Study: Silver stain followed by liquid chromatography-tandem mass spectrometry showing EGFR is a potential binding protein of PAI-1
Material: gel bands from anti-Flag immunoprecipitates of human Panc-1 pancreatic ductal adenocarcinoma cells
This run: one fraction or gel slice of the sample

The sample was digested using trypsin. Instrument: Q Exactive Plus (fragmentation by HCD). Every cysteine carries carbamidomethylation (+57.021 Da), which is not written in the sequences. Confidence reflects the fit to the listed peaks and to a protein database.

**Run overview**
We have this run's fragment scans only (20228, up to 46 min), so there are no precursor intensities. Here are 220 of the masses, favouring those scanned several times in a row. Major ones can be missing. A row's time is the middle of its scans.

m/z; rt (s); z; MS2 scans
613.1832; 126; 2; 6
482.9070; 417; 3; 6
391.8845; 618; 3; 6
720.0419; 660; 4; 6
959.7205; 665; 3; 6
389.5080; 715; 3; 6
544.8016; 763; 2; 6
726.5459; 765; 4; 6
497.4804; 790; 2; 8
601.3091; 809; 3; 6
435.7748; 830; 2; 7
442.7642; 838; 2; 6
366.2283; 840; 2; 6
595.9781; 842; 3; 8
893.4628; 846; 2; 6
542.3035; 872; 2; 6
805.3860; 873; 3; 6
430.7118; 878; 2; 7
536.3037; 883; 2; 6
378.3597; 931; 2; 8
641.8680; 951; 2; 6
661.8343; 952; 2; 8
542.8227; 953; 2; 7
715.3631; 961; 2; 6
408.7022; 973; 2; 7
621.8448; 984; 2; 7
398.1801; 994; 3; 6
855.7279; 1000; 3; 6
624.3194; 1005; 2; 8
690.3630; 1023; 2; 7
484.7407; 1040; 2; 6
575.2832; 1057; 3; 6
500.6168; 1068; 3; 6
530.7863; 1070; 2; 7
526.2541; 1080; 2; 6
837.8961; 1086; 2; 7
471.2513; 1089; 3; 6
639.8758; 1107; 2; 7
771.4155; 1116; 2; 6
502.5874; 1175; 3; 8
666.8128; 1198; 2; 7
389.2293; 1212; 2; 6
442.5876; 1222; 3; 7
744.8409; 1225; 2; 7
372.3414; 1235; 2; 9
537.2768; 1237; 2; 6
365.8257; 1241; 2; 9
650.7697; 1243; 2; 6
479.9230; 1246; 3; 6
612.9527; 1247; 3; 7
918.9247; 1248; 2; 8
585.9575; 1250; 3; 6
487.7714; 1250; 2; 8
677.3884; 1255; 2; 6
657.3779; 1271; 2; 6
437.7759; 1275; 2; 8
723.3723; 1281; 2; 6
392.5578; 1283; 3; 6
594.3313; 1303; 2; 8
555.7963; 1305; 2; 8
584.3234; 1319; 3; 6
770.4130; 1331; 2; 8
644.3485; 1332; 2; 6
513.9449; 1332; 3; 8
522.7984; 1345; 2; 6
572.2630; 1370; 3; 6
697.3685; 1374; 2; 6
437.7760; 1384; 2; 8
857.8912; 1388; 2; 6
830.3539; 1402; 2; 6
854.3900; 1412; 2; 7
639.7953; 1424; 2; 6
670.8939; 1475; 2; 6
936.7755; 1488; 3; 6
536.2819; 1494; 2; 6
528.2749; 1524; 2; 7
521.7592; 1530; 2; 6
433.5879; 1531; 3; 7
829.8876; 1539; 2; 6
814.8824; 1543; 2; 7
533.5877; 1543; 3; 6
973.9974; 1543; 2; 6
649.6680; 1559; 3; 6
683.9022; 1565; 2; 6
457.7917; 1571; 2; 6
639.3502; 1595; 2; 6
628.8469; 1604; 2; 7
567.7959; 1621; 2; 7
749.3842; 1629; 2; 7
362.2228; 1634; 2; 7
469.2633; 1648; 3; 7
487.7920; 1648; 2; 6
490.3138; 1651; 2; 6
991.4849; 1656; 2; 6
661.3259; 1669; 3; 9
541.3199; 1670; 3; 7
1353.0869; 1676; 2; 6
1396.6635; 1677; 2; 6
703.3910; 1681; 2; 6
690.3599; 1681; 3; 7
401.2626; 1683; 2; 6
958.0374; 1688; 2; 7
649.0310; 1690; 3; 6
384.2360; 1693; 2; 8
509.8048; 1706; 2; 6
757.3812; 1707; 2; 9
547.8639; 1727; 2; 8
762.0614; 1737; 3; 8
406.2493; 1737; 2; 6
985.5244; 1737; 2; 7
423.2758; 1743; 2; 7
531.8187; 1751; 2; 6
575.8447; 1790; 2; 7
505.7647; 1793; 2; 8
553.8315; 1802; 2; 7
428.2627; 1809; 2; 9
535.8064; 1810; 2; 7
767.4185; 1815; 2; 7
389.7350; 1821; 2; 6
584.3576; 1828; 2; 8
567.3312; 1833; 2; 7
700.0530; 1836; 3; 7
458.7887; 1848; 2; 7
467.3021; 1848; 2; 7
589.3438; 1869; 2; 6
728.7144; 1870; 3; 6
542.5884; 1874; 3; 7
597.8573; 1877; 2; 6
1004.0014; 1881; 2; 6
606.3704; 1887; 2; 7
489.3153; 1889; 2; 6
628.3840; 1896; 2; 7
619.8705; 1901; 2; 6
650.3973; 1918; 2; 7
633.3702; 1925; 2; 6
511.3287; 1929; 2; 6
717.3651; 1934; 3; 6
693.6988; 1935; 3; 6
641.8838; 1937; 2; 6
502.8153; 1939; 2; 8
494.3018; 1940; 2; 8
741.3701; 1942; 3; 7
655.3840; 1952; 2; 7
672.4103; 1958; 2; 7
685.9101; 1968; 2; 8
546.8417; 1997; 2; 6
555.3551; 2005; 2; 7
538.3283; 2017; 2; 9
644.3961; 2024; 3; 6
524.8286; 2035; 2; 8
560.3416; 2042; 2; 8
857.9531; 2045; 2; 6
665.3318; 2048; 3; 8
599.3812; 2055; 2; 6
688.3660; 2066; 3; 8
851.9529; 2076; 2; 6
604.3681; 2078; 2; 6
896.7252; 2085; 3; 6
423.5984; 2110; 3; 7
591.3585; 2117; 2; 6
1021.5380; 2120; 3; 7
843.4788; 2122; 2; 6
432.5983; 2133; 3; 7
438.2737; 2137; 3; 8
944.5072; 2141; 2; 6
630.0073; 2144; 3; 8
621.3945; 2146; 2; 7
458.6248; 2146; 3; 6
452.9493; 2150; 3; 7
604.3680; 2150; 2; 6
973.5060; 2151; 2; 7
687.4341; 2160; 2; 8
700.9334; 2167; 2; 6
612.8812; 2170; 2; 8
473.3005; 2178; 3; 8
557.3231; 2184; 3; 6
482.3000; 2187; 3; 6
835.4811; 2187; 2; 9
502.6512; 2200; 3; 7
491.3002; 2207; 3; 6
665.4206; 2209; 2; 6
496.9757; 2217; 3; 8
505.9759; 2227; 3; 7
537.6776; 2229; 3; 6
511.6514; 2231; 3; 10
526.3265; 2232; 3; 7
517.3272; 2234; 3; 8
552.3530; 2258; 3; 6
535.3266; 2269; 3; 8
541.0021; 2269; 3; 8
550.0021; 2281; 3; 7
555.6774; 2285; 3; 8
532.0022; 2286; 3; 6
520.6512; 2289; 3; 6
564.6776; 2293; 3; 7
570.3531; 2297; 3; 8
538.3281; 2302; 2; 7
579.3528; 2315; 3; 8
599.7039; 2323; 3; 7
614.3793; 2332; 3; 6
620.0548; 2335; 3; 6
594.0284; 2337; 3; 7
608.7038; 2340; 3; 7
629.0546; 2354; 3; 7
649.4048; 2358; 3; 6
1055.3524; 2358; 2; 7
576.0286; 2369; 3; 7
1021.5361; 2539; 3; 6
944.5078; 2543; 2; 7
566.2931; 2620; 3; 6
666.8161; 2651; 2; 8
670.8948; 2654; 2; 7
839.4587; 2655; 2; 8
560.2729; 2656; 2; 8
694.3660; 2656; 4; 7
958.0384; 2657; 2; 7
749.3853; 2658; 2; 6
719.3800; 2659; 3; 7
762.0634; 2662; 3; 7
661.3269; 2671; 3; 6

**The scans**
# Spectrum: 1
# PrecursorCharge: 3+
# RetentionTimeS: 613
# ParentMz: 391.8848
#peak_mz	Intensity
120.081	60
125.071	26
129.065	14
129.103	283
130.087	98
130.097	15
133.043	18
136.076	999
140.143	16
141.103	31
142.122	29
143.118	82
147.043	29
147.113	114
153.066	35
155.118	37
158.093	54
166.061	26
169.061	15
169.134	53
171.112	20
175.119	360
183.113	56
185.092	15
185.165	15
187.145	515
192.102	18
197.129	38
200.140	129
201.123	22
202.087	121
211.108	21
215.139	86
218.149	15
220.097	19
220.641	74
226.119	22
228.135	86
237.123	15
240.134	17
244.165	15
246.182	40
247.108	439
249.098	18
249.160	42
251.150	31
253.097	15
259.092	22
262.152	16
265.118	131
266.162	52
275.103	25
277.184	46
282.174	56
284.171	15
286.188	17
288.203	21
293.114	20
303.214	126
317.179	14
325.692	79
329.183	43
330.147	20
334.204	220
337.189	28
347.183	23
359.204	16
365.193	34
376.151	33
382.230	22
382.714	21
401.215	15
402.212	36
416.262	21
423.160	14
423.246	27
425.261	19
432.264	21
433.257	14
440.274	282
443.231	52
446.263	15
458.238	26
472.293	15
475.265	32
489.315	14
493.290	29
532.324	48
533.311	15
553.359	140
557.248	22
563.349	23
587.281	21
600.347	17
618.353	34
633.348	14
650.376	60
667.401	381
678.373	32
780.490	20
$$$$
Possible sequences:
1) EYTINIHKR [0.99]
Protein: Large ribosomal subunit protein eL31 (RPL31, P62899)
Identified fragments: 136.076 immonium Y; 158.093 y1-NH3; 175.119 y1; 187.145 internal-TI-CO; 197.129 internal-TI-H2O; 200.140 internal-IN-CO; 215.139 internal-TI; 220.641 y3^2+; 228.135 internal-IN; 251.150 internal-IH; 265.118 a2; 266.162 internal-HK; 275.103 b2-H2O; 277.184 y4^2+; 286.188 y2-NH3; 293.114 b2; 303.214 y2; 325.692 y5-NH3^2+; 329.183 internal-TIN; 334.204 y5^2+; 365.193 internal-NIH; 376.151 b3-H2O; 382.230 y6-NH3^2+; 423.246 y3-NH3; 432.264 y7-H2O^2+; 440.274 y3; 493.290 internal-NIHK; 553.359 y4; 650.376 y5-NH3; 667.401 y5; 780.490 y6

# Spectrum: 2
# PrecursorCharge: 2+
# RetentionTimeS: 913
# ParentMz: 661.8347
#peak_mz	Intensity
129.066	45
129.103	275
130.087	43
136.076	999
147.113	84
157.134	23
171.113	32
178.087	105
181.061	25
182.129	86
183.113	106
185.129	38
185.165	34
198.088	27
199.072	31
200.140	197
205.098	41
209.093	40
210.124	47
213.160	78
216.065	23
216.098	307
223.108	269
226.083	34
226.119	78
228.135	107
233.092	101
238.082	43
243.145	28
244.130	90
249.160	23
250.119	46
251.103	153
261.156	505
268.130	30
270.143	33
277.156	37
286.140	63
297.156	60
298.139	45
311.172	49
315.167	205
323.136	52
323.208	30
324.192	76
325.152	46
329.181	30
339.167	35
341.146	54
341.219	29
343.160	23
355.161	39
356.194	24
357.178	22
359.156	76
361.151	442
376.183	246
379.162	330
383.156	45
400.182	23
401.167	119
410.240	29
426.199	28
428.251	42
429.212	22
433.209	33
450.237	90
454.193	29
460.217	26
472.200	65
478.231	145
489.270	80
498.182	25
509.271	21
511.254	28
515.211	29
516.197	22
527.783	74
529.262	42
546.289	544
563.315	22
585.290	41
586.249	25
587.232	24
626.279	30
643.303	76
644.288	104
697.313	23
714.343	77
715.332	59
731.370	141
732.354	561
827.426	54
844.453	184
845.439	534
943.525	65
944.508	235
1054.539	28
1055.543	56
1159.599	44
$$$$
Possible sequences:
1) YSQVLAN[Deamidated]GLDNK [0.98]
Protein: Small ribosomal subunit protein uS13 (RPS18, P62269)
Identified fragments: 129.103 y1-H2O; 130.087 y1-NH3; 136.076 immonium Y; 147.113 y1; 157.134 internal-LA-CO; 171.113 internal-GL; 185.129 internal-LA; 185.165 internal-VL-CO; 198.088 internal-SQ-H2O; 200.140 internal-QV-CO; 213.160 internal-VL; 216.098 internal-SQ; 223.108 a2; 228.135 internal-QV; 233.092 b2-H2O; 243.145 y2-H2O; 244.130 y2-NH3; 251.103 b2; 261.156 y2; 286.140 internal-N[Deamidated]GL; 297.156 internal-SQV-H2O; 315.167 internal-SQV; 341.219 internal-QVL; 343.160 internal-LDN; 357.178 internal-LAN[Deamidated]G; 359.156 y3-NH3; 361.151 b3-H2O; 376.183 y3; 379.162 b3; 400.182 internal-GLDN; 401.167 internal-N[Deamidated]GLD; 428.251 internal-SQVL; 450.237 a4; 460.217 b4-H2O; 478.231 b4; 489.270 y4; 527.783 y10-H2O^2+; 529.262 y5-NH3; 546.289 y5; 643.303 y6-H2O; 644.288 y6-NH3; 714.343 y7-H2O; 715.332 y7-NH3; 732.354 y7; 827.426 y8-H2O; 845.439 y8; 944.508 y9; 1055.543 y10-NH3; 1159.599 y11

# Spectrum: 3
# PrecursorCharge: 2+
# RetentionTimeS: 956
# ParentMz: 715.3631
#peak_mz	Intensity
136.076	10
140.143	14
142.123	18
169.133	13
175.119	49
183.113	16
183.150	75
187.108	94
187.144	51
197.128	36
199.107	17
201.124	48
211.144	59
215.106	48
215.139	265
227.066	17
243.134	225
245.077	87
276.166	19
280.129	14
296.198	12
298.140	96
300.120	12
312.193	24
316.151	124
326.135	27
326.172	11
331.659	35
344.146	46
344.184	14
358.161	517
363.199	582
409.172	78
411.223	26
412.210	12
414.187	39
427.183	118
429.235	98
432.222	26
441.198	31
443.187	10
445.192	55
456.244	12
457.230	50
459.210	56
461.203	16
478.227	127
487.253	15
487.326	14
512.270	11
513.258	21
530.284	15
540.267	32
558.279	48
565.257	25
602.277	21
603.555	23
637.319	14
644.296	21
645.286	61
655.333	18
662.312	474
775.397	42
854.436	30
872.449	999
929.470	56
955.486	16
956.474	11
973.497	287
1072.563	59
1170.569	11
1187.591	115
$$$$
Possible sequences:
1) IEDVTPIPSDSTR [0.99]
Protein: Small ribosomal subunit protein uS11 (RPS14, P62263)
Identified fragments: 175.119 y1; 183.113 internal-VT-H2O; 183.150 internal-PI-CO; 199.107 internal-TP; 201.124 internal-VT; 211.144 internal-PI; 215.139 a2; 227.066 internal-ED-H2O; 243.134 b2; 245.077 internal-ED; 276.166 y2; 298.140 internal-DVT-H2O; 300.120 internal-PSD; 312.193 internal-TPI; 316.151 internal-DVT; 326.135 internal-EDV-H2O; 331.659 y6^2+; 344.146 internal-EDV; 358.161 b3; 363.199 y3; 429.235 a4; 445.192 internal-EDVT; 457.230 b4; 461.203 y4-NH3; 478.227 y4; 487.253 y9^2+; 530.284 a5; 540.267 b5-H2O; 558.279 b5; 565.257 y5; 637.319 b6-H2O; 644.296 y6-H2O; 645.286 y6-NH3; 655.333 b6; 662.312 y6; 775.397 y7; 854.436 y8-H2O; 872.449 y8; 955.486 y9-H2O; 956.474 y9-NH3; 973.497 y9; 1072.563 y10; 1170.569 y11-NH3; 1187.591 y11

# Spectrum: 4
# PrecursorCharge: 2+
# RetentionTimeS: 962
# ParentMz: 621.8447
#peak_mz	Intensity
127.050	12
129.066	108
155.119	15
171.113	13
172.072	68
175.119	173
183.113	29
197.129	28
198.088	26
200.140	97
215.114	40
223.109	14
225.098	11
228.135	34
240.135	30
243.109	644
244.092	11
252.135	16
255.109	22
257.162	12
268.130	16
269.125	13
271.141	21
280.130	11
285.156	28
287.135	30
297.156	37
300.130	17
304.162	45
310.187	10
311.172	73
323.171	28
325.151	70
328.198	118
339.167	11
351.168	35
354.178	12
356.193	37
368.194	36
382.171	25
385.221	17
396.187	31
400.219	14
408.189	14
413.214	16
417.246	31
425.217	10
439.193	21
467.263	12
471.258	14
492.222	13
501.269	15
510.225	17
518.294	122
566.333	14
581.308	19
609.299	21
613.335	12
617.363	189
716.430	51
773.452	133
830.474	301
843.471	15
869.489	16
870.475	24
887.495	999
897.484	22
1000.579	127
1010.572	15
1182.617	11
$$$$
Possible sequences:
1) AGNLGGGVVTIER [0.99]
Protein: Large ribosomal subunit protein eL22 (RPL22, P35268)
Identified fragments: 129.066 b2; 171.113 internal-LG; 172.072 internal-GN; 175.119 y1; 200.140 internal-NL-CO; 215.114 a3; 225.098 b3-H2O; 228.135 internal-NL; 243.109 b3; 271.141 internal-GGGV; 285.156 internal-GNL; 287.135 y2-NH3; 304.162 y2; 328.198 a4; 339.167 b4-NH3; 356.193 b4; 385.221 a5; 396.187 b5-NH3; 400.219 y3-NH3; 413.214 b5; 417.246 y3; 501.269 y4-NH3; 518.294 y4; 609.299 b8-NH3; 613.335 parent-NH3^2+; 617.363 y5; 716.430 y6; 773.452 y7; 830.474 y8; 869.489 y9-H2O; 870.475 y9-NH3; 887.495 y9; 1000.579 y10

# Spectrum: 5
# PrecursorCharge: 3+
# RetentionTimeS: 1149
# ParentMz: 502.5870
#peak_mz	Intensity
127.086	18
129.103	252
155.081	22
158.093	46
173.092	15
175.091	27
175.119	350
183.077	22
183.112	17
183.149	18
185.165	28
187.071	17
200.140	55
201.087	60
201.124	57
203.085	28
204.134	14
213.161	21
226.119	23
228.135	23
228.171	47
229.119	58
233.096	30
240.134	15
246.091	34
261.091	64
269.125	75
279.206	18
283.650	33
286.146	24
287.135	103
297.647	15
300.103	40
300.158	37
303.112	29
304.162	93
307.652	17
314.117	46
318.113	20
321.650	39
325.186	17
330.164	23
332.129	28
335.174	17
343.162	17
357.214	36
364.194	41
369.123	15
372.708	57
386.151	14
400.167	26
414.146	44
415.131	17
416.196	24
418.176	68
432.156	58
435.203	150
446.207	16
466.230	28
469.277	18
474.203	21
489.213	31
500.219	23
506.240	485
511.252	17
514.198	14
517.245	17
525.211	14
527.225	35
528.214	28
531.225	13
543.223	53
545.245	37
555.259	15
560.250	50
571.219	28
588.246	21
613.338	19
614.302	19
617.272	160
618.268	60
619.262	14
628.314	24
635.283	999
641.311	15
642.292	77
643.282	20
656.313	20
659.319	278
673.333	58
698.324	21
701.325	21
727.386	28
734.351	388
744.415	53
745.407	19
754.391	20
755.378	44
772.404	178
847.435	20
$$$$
Possible sequences:
1) VKEGMNIVEAMER [0.98]
Protein: Peptidyl-prolyl cis-trans isomerase A (PPIA, P62937)
Identified fragments: 158.093 y1-NH3; 173.092 internal-EA-CO; 175.091 internal-AM-CO; 175.119 y1; 183.077 internal-EA-H2O; 185.165 internal-IV-CO; 187.071 internal-EG; 200.140 internal-NI-CO; 201.087 internal-EA; 201.124 internal-VE-CO; 203.085 internal-AM; 213.161 internal-IV; 228.135 internal-NI; 228.171 b2; 229.119 internal-VE; 233.096 internal-ME-CO; 246.091 internal-MN; 261.091 internal-ME; 287.135 y2-NH3; 300.103 internal-EGM-H2O; 300.158 internal-VEA; 303.112 internal-GMN; 304.162 y2; 314.117 internal-EAM-H2O; 318.113 internal-EGM; 321.650 b6-NH3^2+; 330.164 b6^2+; 332.129 internal-EAM; 357.214 b3; 416.196 internal-GMNI; 418.176 y3-NH3; 432.156 internal-EGMN; 435.203 y3; 446.207 internal-KEGM; 489.213 y4-NH3; 506.240 y4; 617.272 y5-H2O; 635.283 y5; 641.311 b6-H2O; 642.292 b6-NH3; 659.319 b6; 734.351 y6; 754.391 b7-H2O; 755.378 b7-NH3; 772.404 b7; 847.435 y7

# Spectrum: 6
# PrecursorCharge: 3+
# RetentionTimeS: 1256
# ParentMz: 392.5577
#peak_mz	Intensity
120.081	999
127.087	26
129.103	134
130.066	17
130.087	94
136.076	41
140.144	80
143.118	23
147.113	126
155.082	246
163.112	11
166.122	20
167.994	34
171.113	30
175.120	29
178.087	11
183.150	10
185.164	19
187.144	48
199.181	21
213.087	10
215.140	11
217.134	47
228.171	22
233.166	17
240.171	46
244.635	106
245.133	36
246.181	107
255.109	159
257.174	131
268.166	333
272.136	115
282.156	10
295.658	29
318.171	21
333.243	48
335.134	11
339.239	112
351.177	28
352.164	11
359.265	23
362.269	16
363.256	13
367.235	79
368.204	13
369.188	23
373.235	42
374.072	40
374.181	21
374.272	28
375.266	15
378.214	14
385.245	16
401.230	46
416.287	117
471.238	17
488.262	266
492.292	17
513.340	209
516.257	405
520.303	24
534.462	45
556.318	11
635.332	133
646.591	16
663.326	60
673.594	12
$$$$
Possible sequences:
1) DRPFFPGLVK [0.99]
Protein: Isoform 3 of Nucleoside diphosphate kinase B (NME2, P22392-2) (or a close relative)
Identified fragments: 120.081 immonium F; 127.087 internal-PG-CO; 129.103 y1-H2O; 130.087 y1-NH3; 143.118 internal-GL-CO; 147.113 y1; 155.082 internal-PG; 171.113 internal-GL; 228.171 y2-H2O; 246.181 y2; 255.109 b2-NH3; 257.174 y5^2+; 268.166 internal-PGL; 272.136 b2; 351.177 b3-H2O; 352.164 b3-NH3; 359.265 y3; 367.235 internal-PGLV; 369.188 b3; 401.230 internal-RPF; 416.287 y4; 488.262 a4; 513.340 y5; 516.257 b4; 635.332 a5; 663.326 b5

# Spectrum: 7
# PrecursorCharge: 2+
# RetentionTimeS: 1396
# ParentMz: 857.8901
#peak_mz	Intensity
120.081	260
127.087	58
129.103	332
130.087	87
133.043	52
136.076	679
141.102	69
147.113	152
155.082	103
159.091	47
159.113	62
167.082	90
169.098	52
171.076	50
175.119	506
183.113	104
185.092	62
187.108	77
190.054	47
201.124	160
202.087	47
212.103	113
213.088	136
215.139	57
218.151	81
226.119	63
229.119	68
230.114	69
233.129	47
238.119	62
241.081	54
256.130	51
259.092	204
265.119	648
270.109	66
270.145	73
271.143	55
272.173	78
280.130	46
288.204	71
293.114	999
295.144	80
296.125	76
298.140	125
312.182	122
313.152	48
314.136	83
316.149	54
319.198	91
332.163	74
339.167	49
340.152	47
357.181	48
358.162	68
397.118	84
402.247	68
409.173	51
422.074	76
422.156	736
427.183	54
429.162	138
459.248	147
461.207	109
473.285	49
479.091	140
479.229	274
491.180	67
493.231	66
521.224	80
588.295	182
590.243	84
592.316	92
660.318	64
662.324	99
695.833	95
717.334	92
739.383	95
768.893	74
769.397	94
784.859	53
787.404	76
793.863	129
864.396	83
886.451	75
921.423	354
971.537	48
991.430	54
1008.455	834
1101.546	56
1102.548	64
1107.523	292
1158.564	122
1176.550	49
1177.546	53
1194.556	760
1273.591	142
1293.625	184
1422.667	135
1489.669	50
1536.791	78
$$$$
Possible sequences:
1) YEEVSVSGFEEFHR [0.99]
Protein: Thioredoxin domain-containing protein 17 (TXNDC17, Q9BRA2)
Identified fragments: 120.081 immonium F; 136.076 immonium Y; 159.113 internal-VS-CO; 169.098 internal-VS-H2O; 175.119 y1; 187.108 internal-VS; 201.124 internal-EV-CO; 229.119 internal-EV; 241.081 internal-EE-H2O; 259.092 internal-EE; 265.119 a2; 293.114 b2; 298.140 internal-EVS-H2O; 312.182 y2; 316.149 internal-EVS; 340.152 internal-EEV-H2O; 358.162 internal-EEV; 422.156 b3; 459.248 y3; 493.231 a4; 521.224 b4; 588.295 y4; 590.243 b5-H2O; 717.334 y5; 864.396 y6; 921.423 y7; 991.430 y8-NH3; 1008.455 y8; 1107.523 y9; 1176.550 y10-H2O; 1177.546 y10-H2O 13C; 1194.556 y10; 1293.625 y11; 1422.667 y12

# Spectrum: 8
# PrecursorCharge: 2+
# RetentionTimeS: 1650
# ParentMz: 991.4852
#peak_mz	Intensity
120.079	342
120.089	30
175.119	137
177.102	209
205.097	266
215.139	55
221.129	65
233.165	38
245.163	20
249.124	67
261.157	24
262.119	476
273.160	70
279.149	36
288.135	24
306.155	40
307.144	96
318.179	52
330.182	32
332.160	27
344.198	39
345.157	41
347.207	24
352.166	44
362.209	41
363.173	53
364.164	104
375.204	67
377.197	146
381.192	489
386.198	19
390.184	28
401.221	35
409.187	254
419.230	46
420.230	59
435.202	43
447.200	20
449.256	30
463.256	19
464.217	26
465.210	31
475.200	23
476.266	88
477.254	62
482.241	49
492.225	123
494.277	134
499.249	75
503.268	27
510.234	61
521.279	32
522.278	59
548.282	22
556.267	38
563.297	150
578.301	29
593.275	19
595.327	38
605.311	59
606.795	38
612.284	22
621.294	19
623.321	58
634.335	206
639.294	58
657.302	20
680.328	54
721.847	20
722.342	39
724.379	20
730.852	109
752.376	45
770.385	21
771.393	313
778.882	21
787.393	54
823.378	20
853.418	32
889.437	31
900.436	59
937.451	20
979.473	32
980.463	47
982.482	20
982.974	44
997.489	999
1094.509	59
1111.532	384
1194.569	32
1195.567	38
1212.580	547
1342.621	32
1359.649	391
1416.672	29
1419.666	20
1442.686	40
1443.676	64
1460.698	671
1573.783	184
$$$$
Possible sequences:
1) GFGFITFTNPEHASVAMR [0.99]
Protein: RNA-binding protein 3 (RBM3, P98179)
Identified fragments: 120.079 immonium F; 175.119 y1; 177.102 a2; 205.097 b2; 215.139 internal-IT; 221.129 internal-TF-CO; 249.124 internal-TF; 262.119 b3; 318.179 internal-GFI; 344.198 internal-FIT-H2O; 352.166 internal-FGF; 362.209 internal-FIT; 364.164 internal-PEH; 377.197 y3; 381.192 a4; 409.187 b4; 419.230 internal-GFIT; 435.202 internal-PEHA; 463.256 internal-ITFT; 464.217 internal-TFTN; 476.266 y4; 499.249 y9^2+; 556.267 y10^2+; 563.297 y5; 595.327 a6; 605.311 b6-H2O; 606.795 y11^2+; 623.321 b6; 634.335 y6; 680.328 y12^2+; 721.847 y13-H2O^2+; 722.342 y13-NH3^2+; 730.852 y13^2+; 752.376 b7-H2O; 770.385 b7; 771.393 y7; 778.882 y14-NH3^2+; 787.393 y14^2+; 853.418 b8-H2O; 889.437 y16^2+; 900.436 y8; 979.473 y9-H2O; 980.463 y9-NH3; 982.482 parent-H2O^2+; 982.974 parent-NH3^2+; 997.489 y9; 1094.509 y10-NH3; 1111.532 y10; 1212.580 y11; 1342.621 y12-NH3; 1359.649 y12; 1419.666 b13; 1442.686 y13-H2O; 1443.676 y13-NH3; 1460.698 y13; 1573.783 y14

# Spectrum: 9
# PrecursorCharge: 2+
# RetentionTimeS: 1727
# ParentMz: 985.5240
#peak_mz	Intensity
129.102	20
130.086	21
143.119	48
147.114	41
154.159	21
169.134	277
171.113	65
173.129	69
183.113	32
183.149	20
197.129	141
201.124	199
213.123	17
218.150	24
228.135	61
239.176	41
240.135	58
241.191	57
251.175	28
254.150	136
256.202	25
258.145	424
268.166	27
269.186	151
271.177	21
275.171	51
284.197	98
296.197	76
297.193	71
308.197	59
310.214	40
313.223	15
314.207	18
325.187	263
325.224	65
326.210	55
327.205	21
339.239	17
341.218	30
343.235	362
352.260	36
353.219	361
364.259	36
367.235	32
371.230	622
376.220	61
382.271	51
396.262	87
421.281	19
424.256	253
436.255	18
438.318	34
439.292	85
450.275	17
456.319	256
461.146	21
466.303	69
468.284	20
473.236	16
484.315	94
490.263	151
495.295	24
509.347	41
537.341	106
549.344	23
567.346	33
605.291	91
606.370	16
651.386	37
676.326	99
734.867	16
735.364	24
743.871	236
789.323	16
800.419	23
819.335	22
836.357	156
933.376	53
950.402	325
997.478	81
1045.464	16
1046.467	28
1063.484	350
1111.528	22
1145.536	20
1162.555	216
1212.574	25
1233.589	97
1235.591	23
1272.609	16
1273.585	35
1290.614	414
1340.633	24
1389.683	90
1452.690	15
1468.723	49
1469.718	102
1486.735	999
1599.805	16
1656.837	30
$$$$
Possible sequences:
1) ISLGLPVGAVINCADNTGAK [0.99]
Protein: Large ribosomal subunit protein uL14 (RPL23, P62829)
Identified fragments: 129.102 y1-H2O; 130.086 y1-NH3; 143.119 internal-LG-CO; 147.114 y1; 169.134 internal-PV-CO; 171.113 internal-LG; 173.129 a2; 183.113 b2-H2O; 197.129 internal-PV; 201.124 b2; 218.150 y2; 228.135 internal-IN; 254.150 internal-PVG; 258.145 y3-NH3; 268.166 internal-GLP; 275.171 y3; 284.197 internal-LGL; 296.197 b3-H2O; 310.214 internal-LPV; 314.207 b3; 325.187 internal-PVGA; 327.205 internal-VIN; 341.218 internal-GAVI; 343.235 a4; 353.219 b4-H2O; 367.235 internal-GLPV; 371.230 b4; 376.220 y4; 424.256 internal-PVGAV; 456.319 a5; 461.146 internal-NCAD; 466.303 b5-H2O; 473.236 y5-NH3; 484.315 b5; 490.263 y5; 537.341 internal-PVGAVI; 605.291 y6; 676.326 y7; 734.867 y15-H2O^2+; 735.364 y15-NH3^2+; 743.871 y15^2+; 800.419 y16^2+; 819.335 y8-NH3; 836.357 y8; 933.376 y9-NH3; 950.402 y9; 1046.467 y10-NH3; 1063.484 y10; 1145.536 y11-NH3; 1162.555 y11; 1233.589 y12; 1272.609 y13-H2O; 1273.585 y13-NH3; 1290.614 y13; 1389.683 y14; 1468.723 y15-H2O; 1469.718 y15-NH3; 1486.735 y15; 1599.805 y16; 1656.837 y17

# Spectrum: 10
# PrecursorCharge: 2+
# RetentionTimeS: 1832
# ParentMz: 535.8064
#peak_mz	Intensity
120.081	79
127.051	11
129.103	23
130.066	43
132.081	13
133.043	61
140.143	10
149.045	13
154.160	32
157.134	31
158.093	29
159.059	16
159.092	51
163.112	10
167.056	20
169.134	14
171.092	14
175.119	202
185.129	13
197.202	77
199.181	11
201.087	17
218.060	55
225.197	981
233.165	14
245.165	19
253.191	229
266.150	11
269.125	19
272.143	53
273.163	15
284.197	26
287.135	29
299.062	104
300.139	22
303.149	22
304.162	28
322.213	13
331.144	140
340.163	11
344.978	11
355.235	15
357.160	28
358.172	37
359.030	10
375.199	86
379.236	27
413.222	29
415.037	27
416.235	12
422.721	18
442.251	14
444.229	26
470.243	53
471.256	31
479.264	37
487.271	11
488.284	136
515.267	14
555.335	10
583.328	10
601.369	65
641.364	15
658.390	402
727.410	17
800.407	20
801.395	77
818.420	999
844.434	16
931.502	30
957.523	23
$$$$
Possible sequences:
1) [Delta:H(2)C(2)]-LLCGLLAER [0.80]
Protein: Macrophage migration inhibitory factor (MIF, P14174), if the peptide is right
Identified fragments: 133.043 immonium C(cam); 157.134 internal-LA-CO; 158.093 y1-NH3; 175.119 y1; 185.129 internal-LA; 201.087 internal-AE; 218.060 internal-CG; 225.197 a2; 253.191 b2; 284.197 internal-GLL; 287.135 y2-NH3; 304.162 y2; 331.144 internal-LCG; 355.235 internal-GLLA; 358.172 y3-NH3; 375.199 y3; 413.222 b3; 442.251 a4; 444.229 internal-LCGL; 470.243 b4; 471.256 y4-NH3; 488.284 y4; 555.335 a5; 583.328 b5; 601.369 y5; 641.364 y6-NH3; 658.390 y6; 800.407 y7-H2O; 801.395 y7-NH3; 818.420 y7; 931.502 y8

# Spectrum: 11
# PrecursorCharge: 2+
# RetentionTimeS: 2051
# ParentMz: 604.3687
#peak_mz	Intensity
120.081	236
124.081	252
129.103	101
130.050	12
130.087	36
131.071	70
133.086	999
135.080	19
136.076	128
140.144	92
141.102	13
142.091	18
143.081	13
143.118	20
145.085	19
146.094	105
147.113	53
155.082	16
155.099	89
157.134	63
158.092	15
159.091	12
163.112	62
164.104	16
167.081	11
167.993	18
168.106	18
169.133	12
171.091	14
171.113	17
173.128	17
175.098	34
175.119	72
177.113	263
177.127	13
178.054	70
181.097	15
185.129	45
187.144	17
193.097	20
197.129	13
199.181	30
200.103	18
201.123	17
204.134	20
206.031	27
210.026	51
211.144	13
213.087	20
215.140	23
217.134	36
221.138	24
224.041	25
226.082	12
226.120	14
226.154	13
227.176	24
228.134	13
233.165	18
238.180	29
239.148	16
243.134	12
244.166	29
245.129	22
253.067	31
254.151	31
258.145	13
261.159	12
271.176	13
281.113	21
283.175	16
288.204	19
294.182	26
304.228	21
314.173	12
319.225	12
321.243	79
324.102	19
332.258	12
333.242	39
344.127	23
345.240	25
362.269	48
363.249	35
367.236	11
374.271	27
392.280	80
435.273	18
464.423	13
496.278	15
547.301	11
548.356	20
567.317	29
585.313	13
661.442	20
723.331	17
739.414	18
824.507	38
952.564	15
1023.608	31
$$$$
Possible sequences:
1) ALAQYLLFLR [0.90]
Protein: Peroxisomal membrane protein 2 (PXMP2, Q9NR77)
Identified fragments: 120.081 immonium F; 136.076 immonium Y; 157.134 a2; 158.092 y1-NH3; 175.119 y1; 185.129 b2; 271.176 y2-NH3; 288.204 y2; 435.273 y3; 548.356 y4; 661.442 y5; 824.507 y6; 952.564 y7; 1023.608 y8

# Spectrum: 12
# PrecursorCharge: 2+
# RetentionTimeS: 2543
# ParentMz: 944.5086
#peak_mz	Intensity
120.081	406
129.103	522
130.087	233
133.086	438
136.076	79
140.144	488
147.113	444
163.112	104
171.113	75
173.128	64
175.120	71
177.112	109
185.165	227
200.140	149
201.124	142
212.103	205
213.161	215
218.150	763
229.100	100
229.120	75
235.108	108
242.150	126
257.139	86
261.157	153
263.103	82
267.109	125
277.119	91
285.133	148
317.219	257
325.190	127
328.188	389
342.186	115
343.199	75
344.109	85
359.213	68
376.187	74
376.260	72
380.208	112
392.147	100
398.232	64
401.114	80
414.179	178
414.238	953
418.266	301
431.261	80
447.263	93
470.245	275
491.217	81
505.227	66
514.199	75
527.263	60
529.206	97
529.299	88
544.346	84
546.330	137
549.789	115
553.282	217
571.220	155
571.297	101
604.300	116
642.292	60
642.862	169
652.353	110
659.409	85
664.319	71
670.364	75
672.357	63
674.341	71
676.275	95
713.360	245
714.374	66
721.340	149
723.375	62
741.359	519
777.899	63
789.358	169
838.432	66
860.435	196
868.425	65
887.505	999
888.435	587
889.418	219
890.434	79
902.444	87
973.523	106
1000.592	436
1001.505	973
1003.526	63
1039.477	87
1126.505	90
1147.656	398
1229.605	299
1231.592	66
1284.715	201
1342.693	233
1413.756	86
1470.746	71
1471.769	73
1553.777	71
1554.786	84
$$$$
Possible sequences:
1) VLDFEHFLPMLQTVAK [0.99]
Protein: Myosin light polypeptide 6 (MYL6, P60660)
Identified fragments: 120.081 immonium F; 129.103 y1-H2O; 130.087 y1-NH3; 147.113 y1; 171.113 internal-VA; 185.165 a2; 200.140 y2-H2O; 201.124 y2-NH3; 213.161 b2; 218.150 y2; 229.100 internal-PM; 229.120 internal-LD; 235.108 internal-DF-CO; 242.150 internal-LQ; 257.139 internal-HF-CO; 263.103 internal-DF; 267.109 internal-EH; 277.119 internal-FE; 285.133 internal-HF; 317.219 y3; 325.190 internal-LQT-H2O; 328.188 b3; 342.186 internal-LPM; 343.199 internal-LQT; 376.187 internal-LDF; 392.147 internal-DFE; 414.179 internal-FEH; 418.266 y4; 470.245 internal-PMLQ; 505.227 internal-LDFE; 527.263 internal-EHFL; 529.206 internal-DFEH; 529.299 y5-NH3; 546.330 y5; 549.789 b9^2+; 604.300 b5; 642.862 y11^2+; 659.409 y6; 670.364 internal-PMLQTV; 713.360 a6; 741.359 b6; 838.432 y14^2+; 860.435 a7; 887.505 y8; 888.435 b7; 973.523 a8; 1000.592 y9; 1001.505 b8; 1147.656 y10; 1229.605 b10; 1284.715 y11; 1342.693 b11; 1413.756 y12; 1470.746 b12; 1553.777 b13-H2O; 1554.786 b13-H2O 13C

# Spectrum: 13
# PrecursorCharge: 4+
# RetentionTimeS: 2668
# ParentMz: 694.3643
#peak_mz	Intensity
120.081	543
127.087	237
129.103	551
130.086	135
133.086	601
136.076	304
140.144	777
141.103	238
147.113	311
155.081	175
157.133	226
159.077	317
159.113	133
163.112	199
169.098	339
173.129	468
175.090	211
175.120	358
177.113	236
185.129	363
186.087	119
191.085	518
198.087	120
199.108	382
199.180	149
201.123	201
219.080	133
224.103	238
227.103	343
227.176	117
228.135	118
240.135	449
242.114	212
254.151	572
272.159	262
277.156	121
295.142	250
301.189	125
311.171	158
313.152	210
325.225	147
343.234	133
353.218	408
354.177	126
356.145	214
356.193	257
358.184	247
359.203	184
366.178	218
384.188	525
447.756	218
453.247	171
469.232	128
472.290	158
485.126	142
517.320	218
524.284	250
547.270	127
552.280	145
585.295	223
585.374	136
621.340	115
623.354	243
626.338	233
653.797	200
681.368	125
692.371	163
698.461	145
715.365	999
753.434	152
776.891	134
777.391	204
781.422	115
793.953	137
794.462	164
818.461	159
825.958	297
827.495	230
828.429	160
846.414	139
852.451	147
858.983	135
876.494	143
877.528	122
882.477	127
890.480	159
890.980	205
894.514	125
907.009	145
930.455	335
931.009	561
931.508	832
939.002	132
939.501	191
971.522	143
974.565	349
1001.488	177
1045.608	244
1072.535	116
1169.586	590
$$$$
Possible sequences:
1) LASVPAGGAVAVSAAPGSAAPAAGSAPAAAEEK [0.90]
Protein: Large ribosomal subunit protein P2 (RPLP2, P05387)
Identified fragments: 129.103 y1-H2O; 130.086 y1-NH3; 147.113 y1; 157.133 a2; 185.129 b2; 186.087 internal-AGG; 224.103 internal-PGS-H2O; 228.135 internal-GAV; 240.135 internal-AAP; 242.114 internal-PGS; 254.151 b3-H2O; 272.159 b3; 311.171 internal-AAPA; 313.152 internal-APGS; 353.218 b4-H2O; 354.177 internal-PAGGA; 358.184 y7^2+; 384.188 internal-PGSAA; 453.247 internal-PAGGAV; 547.270 y5; 585.295 y13^2+; 715.365 y7; 776.891 y18^2+; 777.391 y18^2+ 13C; 876.494 b11-H2O; 894.514 b11; 930.455 y10; 1001.488 y11; 1072.535 y12; 1169.586 y13

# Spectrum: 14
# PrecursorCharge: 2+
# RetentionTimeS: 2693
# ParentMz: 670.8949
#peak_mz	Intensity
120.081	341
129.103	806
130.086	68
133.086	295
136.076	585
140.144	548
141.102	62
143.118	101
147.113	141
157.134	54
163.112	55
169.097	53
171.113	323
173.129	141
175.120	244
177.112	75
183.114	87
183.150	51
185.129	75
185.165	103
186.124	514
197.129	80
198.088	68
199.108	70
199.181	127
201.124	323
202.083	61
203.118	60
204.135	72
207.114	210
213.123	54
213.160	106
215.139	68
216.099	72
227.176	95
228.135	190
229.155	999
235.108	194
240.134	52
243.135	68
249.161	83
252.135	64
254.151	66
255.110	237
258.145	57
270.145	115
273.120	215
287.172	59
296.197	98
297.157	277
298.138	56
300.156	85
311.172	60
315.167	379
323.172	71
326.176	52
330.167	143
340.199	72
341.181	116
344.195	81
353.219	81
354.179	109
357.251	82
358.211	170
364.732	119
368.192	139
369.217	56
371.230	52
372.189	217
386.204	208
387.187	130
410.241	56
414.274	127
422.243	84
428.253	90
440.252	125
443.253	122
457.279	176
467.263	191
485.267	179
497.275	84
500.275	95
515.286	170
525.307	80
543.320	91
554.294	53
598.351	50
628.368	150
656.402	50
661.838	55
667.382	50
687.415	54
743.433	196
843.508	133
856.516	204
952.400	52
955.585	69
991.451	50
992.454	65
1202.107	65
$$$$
Possible sequences:
1) LGGSAVISLEGKPL [0.99]
Protein: Cofilin-1 (CFL1, P23528)
Identified fragments: 143.118 a2; 171.113 b2; 198.088 internal-GSA-H2O; 202.083 internal-GGS; 216.099 internal-GSA; 228.135 b3; 229.155 y2; 240.134 internal-SAV-H2O; 258.145 internal-SAV; 273.120 internal-GGSA; 287.172 a4; 297.157 b4-H2O; 300.156 internal-LEG; 315.167 b4; 330.167 internal-SLE; 357.251 y3; 358.211 a5; 368.192 b5-H2O; 371.230 internal-SAVI; 386.204 b5; 387.187 internal-SLEG; 414.274 y4; 428.253 internal-LEGK; 443.253 internal-ISLE; 467.263 b6-H2O; 525.307 y5-H2O; 543.320 y5; 598.351 b7; 656.402 y6; 667.382 b8-H2O; 743.433 y7; 856.516 y8; 955.585 y9

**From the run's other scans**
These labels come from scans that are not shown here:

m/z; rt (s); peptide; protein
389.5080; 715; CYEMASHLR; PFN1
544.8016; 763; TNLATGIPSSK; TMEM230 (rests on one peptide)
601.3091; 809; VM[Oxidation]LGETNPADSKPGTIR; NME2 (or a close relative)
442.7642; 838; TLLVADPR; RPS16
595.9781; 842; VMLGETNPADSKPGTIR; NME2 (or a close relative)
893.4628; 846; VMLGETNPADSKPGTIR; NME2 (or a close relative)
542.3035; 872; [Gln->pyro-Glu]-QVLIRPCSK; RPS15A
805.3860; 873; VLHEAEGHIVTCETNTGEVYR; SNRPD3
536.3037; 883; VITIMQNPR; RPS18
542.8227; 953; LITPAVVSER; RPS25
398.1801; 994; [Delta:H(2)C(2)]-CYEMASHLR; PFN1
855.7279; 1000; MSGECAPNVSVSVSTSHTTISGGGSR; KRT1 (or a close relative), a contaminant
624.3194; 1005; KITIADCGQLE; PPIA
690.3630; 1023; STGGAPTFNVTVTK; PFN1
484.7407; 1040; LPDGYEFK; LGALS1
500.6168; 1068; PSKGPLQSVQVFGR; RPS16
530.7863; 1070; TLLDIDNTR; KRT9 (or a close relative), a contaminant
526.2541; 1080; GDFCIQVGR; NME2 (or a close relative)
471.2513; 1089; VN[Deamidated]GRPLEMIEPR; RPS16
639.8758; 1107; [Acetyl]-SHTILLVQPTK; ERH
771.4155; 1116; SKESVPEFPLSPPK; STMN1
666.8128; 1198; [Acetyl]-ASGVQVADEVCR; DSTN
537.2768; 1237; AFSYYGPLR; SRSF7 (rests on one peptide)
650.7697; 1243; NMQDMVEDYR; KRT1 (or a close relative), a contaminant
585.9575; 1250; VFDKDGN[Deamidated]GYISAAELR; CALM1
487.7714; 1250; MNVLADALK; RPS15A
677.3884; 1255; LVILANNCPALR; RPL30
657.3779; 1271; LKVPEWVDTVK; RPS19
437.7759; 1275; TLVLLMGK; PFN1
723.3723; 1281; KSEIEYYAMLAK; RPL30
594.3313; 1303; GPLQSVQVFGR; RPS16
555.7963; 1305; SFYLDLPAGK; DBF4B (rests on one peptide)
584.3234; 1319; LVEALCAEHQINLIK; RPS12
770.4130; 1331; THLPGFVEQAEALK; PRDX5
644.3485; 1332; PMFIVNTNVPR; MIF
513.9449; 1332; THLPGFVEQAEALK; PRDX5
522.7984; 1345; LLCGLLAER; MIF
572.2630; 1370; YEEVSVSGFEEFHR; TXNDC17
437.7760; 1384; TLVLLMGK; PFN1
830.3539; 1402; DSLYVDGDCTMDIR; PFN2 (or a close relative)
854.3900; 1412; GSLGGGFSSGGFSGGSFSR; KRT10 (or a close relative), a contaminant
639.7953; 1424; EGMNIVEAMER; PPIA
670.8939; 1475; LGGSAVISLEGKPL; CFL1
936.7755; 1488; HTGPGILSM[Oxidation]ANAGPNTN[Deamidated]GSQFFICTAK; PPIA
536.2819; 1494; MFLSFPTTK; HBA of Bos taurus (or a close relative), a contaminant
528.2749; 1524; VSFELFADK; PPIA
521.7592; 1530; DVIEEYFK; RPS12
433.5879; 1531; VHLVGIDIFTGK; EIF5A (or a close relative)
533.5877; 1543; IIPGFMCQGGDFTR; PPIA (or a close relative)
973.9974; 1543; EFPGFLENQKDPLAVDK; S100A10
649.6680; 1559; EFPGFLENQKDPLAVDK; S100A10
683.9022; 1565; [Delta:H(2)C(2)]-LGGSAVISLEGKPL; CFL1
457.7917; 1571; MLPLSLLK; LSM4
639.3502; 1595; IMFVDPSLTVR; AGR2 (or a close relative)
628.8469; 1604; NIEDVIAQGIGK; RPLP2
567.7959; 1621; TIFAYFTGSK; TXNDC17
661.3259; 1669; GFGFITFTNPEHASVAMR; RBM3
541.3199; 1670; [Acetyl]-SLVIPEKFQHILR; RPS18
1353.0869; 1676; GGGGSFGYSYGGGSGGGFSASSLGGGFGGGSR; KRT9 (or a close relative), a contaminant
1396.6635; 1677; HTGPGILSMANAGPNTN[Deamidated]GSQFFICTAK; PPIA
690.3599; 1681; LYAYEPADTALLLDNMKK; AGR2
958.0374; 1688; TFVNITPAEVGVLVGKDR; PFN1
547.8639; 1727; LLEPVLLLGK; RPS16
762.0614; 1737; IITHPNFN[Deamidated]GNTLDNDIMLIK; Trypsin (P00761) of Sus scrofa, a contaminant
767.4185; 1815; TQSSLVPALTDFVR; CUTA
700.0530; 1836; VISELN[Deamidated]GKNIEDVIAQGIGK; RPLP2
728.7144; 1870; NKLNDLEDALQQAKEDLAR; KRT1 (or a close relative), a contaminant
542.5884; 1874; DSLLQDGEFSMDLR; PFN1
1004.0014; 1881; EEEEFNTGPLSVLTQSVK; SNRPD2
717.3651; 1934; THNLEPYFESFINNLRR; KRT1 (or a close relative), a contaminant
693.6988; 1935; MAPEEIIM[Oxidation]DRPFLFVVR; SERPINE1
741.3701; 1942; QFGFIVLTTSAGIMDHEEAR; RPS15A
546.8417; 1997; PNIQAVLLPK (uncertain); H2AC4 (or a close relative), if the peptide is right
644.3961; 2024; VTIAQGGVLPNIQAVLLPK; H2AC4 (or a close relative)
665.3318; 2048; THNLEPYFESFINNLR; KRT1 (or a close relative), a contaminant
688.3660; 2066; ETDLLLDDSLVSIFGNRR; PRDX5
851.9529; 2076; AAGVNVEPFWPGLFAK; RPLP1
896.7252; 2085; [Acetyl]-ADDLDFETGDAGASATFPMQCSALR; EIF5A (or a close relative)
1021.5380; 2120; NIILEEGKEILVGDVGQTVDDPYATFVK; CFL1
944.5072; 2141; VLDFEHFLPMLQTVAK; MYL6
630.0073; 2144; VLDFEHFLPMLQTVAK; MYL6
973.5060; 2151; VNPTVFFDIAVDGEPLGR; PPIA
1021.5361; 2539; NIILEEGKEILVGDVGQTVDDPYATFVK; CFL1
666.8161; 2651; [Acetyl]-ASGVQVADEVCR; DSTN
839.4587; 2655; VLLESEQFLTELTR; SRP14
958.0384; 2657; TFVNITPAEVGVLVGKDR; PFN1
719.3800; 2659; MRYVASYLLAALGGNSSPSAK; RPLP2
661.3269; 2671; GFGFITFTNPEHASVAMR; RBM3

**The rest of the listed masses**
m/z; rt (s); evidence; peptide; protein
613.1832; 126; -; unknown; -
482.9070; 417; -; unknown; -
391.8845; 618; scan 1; EYTINIHKR; RPL31
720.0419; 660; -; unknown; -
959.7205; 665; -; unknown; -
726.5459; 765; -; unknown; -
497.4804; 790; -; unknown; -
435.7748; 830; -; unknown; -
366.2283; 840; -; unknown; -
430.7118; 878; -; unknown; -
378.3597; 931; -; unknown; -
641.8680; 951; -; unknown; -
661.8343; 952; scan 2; YSQVLAN[Deamidated]GLDNK; RPS18
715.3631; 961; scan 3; IEDVTPIPSDSTR; RPS14
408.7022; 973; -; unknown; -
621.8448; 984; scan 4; AGNLGGGVVTIER; RPL22
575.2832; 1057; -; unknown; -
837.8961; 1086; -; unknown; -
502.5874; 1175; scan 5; VKEGMNIVEAMER; PPIA
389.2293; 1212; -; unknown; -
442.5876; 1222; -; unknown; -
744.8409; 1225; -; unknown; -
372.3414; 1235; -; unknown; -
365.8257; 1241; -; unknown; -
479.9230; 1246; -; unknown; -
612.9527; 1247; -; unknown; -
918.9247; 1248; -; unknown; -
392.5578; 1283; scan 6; DRPFFPGLVK; NME2 (or a close relative)
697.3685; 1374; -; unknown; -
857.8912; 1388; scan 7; YEEVSVSGFEEFHR; TXNDC17
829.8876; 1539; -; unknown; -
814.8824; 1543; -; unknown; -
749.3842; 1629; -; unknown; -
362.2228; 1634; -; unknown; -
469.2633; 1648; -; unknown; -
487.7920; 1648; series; likely a PEG-type polymer or detergent, in a series with steps of C2H4O; -
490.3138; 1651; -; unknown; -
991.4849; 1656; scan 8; GFGFITFTNPEHASVAMR; RBM3
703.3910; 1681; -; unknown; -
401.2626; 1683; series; likely a PEG-type polymer or detergent, in a series with steps of C2H4O; -
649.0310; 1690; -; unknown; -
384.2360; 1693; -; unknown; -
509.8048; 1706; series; likely a PEG-type polymer or detergent, in a series with steps of C2H4O; -
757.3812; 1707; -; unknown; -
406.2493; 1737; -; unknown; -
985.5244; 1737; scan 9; ISLGLPVGAVINCADNTGAK; RPL23
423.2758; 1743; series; likely a PEG-type polymer or detergent, in a series with steps of C2H4O; -
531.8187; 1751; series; likely a PEG-type polymer or detergent, in a series with steps of C2H4O; -
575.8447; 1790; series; likely a PEG-type polymer or detergent, in a series with steps of C2H4O; -
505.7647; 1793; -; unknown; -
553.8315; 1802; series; likely a PEG-type polymer or detergent, in a series with steps of C2H4O; -
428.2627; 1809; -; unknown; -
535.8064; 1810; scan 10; [Delta:H(2)C(2)]-LLCGLLAER (uncertain); MIF, if the peptide is right
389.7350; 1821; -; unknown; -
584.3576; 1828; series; likely a PEG-type polymer or detergent, in a series with steps of C2H4O; -
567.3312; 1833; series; likely a PEG-type polymer or detergent, in a series with steps of C2H4O; -
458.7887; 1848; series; likely a PEG-type polymer or detergent, in a series with steps of C2H4O; -
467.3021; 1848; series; likely a PEG-type polymer or detergent, in a series with steps of C2H4O; -
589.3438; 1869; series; likely a PEG-type polymer or detergent, in a series with steps of C2H4O; -
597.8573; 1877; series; likely a PEG-type polymer or detergent, in a series with steps of C2H4O; -
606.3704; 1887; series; likely a PEG-type polymer or detergent, in a series with steps of C2H4O; -
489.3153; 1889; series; likely a PEG-type polymer or detergent, in a series with steps of C2H4O; -
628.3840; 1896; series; likely a PEG-type polymer or detergent, in a series with steps of C2H4O; -
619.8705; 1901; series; likely a PEG-type polymer or detergent, in a series with steps of C2H4O; -
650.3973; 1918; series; likely a PEG-type polymer or detergent, in a series with steps of C2H4O; -
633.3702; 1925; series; likely a PEG-type polymer or detergent, in a series with steps of C2H4O; -
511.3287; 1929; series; likely a PEG-type polymer or detergent, in a series with steps of C2H4O; -
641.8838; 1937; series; likely a PEG-type polymer or detergent, in a series with steps of C2H4O; -
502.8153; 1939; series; likely a PEG-type polymer or detergent, in a series with steps of C2H4O; -
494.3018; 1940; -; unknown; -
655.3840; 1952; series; likely a PEG-type polymer or detergent, in a series with steps of C2H4O; -
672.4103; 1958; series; likely a PEG-type polymer or detergent, in a series with steps of C2H4O; -
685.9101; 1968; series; likely a PEG-type polymer or detergent, in a series with steps of C2H4O; -
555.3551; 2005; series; likely a PEG-type polymer or detergent, in a series with steps of C2H4O; -
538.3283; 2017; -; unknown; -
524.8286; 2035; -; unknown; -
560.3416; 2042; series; likely a PEG-type polymer or detergent, in a series with steps of C2H4O; -
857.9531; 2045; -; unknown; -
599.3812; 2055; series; likely a PEG-type polymer or detergent, in a series with steps of C2H4O; -
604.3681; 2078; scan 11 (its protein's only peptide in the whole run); ALAQYLLFLR; PXMP2 (rests on one peptide)
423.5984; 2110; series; likely a PEG-type polymer or detergent, in a series with steps of C2H4O; -
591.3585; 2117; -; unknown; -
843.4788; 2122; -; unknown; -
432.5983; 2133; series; likely a PEG-type polymer or detergent, in a series with steps of C2H4O; -
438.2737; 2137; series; likely a PEG-type polymer or detergent, in a series with steps of C2H4O; -
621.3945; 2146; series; likely a PEG-type polymer or detergent, in a series with steps of C2H4O; -
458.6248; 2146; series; likely a PEG-type polymer or detergent, in a series with steps of C2H4O; -
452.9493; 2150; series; likely a PEG-type polymer or detergent, in a series with steps of C2H4O; -
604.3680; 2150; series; likely a PEG-type polymer or detergent, in a series with steps of C2H4O; -
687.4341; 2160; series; likely a PEG-type polymer or detergent, in a series with steps of C2H4O; -
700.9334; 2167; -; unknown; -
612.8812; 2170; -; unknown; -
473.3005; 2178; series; likely a PEG-type polymer or detergent, in a series with steps of C2H4O; -
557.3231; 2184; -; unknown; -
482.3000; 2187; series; likely a PEG-type polymer or detergent, in a series with steps of C2H4O; -
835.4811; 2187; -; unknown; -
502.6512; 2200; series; likely a PEG-type polymer or detergent, in a series with steps of C2H4O; -
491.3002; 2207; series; likely a PEG-type polymer or detergent, in a series with steps of C2H4O; -
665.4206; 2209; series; likely a PEG-type polymer or detergent, in a series with steps of C2H4O; -
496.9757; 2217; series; likely a PEG-type polymer or detergent, in a series with steps of C2H4O; -
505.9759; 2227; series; likely a PEG-type polymer or detergent, in a series with steps of C2H4O; -
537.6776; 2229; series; likely a PEG-type polymer or detergent, in a series with steps of C2H4O; -
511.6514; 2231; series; likely a PEG-type polymer or detergent, in a series with steps of C2H4O; -
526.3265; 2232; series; likely a PEG-type polymer or detergent, in a series with steps of C2H4O; -
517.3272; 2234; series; likely a PEG-type polymer or detergent, in a series with steps of C2H4O; -
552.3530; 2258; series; likely a PEG-type polymer or detergent, in a series with steps of C2H4O; -
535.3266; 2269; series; likely a PEG-type polymer or detergent, in a series with steps of C2H4O; -
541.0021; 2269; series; likely a PEG-type polymer or detergent, in a series with steps of C2H4O; -
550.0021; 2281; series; likely a PEG-type polymer or detergent, in a series with steps of C2H4O; -
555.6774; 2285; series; likely a PEG-type polymer or detergent, in a series with steps of C2H4O; -
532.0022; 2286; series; likely a PEG-type polymer or detergent, in a series with steps of C2H4O; -
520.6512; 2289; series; likely a PEG-type polymer or detergent, in a series with steps of C2H4O; -
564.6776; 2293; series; likely a PEG-type polymer or detergent, in a series with steps of C2H4O; -
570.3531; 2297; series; likely a PEG-type polymer or detergent, in a series with steps of C2H4O; -
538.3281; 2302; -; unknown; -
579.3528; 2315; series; likely a PEG-type polymer or detergent, in a series with steps of C2H4O; -
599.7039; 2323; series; likely a PEG-type polymer or detergent, in a series with steps of C2H4O; -
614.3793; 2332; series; likely a PEG-type polymer or detergent, in a series with steps of C2H4O; -
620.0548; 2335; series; likely a PEG-type polymer or detergent, in a series with steps of C2H4O; -
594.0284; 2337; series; likely a PEG-type polymer or detergent, in a series with steps of C2H4O; -
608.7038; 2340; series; likely a PEG-type polymer or detergent, in a series with steps of C2H4O; -
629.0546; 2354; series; likely a PEG-type polymer or detergent, in a series with steps of C2H4O; -
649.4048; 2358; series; likely a PEG-type polymer or detergent, in a series with steps of C2H4O; -
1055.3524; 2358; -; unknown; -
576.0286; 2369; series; likely a PEG-type polymer or detergent, in a series with steps of C2H4O; -
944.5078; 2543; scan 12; VLDFEHFLPMLQTVAK; MYL6
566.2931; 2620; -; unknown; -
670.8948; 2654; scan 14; LGGSAVISLEGKPL; CFL1
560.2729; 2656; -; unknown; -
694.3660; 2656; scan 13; LASVPAGGAVAVSAAPGSAAPAAGSAPAAAEEK; RPLP2
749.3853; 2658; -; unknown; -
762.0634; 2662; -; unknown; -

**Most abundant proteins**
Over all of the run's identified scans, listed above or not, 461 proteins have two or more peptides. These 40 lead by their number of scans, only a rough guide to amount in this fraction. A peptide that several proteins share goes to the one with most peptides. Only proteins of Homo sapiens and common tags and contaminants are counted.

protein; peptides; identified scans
Profilin-1 (PFN1, P07737); 35; 473
Peptidyl-prolyl cis-trans isomerase A (PPIA, P62937); 39; 457
Keratin, type II cytoskeletal 1 (KRT1, P04264), a common contaminant; 58; 327
Isoform 3 of Nucleoside diphosphate kinase B (NME2, P22392-2) (or a close relative); 32; 183
Cofilin-1 (CFL1, P23528); 25; 174
Keratin, type I cytoskeletal 9 (KRT9, P35527), a common contaminant; 31; 171
Large ribosomal subunit protein P2 (RPLP2, P05387); 18; 152
Peroxiredoxin-5, mitochondrial (PRDX5, P30044); 18; 141
Eukaryotic translation initiation factor 5A-1 (EIF5A, P63241); 21; 134
Small ribosomal subunit protein uS9 (RPS16, P62249); 18; 127
Small ribosomal subunit protein uS8 (RPS15A, P62244); 20; 118
Keratin, type I cytoskeletal 10 (KRT10, P13645), a common contaminant; 34; 114
Myosin light polypeptide 6 (MYL6, P60660); 14; 109
Small ribosomal subunit protein eS12 (RPS12, P25398); 17; 107
Galectin-1 (LGALS1, P09382); 14; 105
Large ribosomal subunit protein eL30 (RPL30, P62888); 11; 87
Destrin (DSTN, P60981); 13; 79
Keratin, type II cytoskeletal 2 epidermal (KRT2, P35908), a common contaminant; 40; 77
Small ribosomal subunit protein eS19 (RPS19, P39019); 19; 76
Adenosine 5'-monophosphoramidase HINT1 (HINT1, P49773); 18; 73
Small ribosomal subunit protein uS11 (RPS14, P62263); 13; 68
Small ribosomal subunit protein uS13 (RPS18, P62269); 20; 66
RNA-binding protein 3 (RBM3, P98179); 11; 66
Cystatin-B (CSTB, P04080); 10; 65
Coactosin-like protein (COTL1, Q14019); 19; 63
c-Myc-binding protein (MYCBP, Q99417); 14; 63
Small nuclear ribonucleoprotein Sm D2 (SNRPD2, P62316); 11; 62
Large ribosomal subunit protein uL14 (RPL23, P62829); 9; 62
Calmodulin-1 (CALM1, P0DP23); 12; 60
Single-stranded DNA-binding protein, mitochondrial (SSBP1, Q04837); 15; 58
Large ribosomal subunit protein eL31 (RPL31, P62899); 13; 58
Trypsin (P00761, Sus scrofa), a common contaminant; 10; 56
Small ribosomal subunit protein eS26 (RPS26, P62854); 7; 55
Large ribosomal subunit protein eL22 (RPL22, P35268); 11; 52
Anterior gradient protein 2 homolog (AGR2, O95994); 13; 50
Peptidyl-prolyl cis-trans isomerase FKBP1A (FKBP1A, P62942); 12; 50
Ubiquitin-conjugating enzyme E2 N (UBE2N, P61088); 14; 49
Signal recognition particle 14 kDa protein (SRP14, P37108); 9; 49
Hemoglobin subunit alpha (HBA, P01966, Bos taurus), a common contaminant; 11; 48
Tubulin-specific chaperone A (TBCA, O75347); 12; 47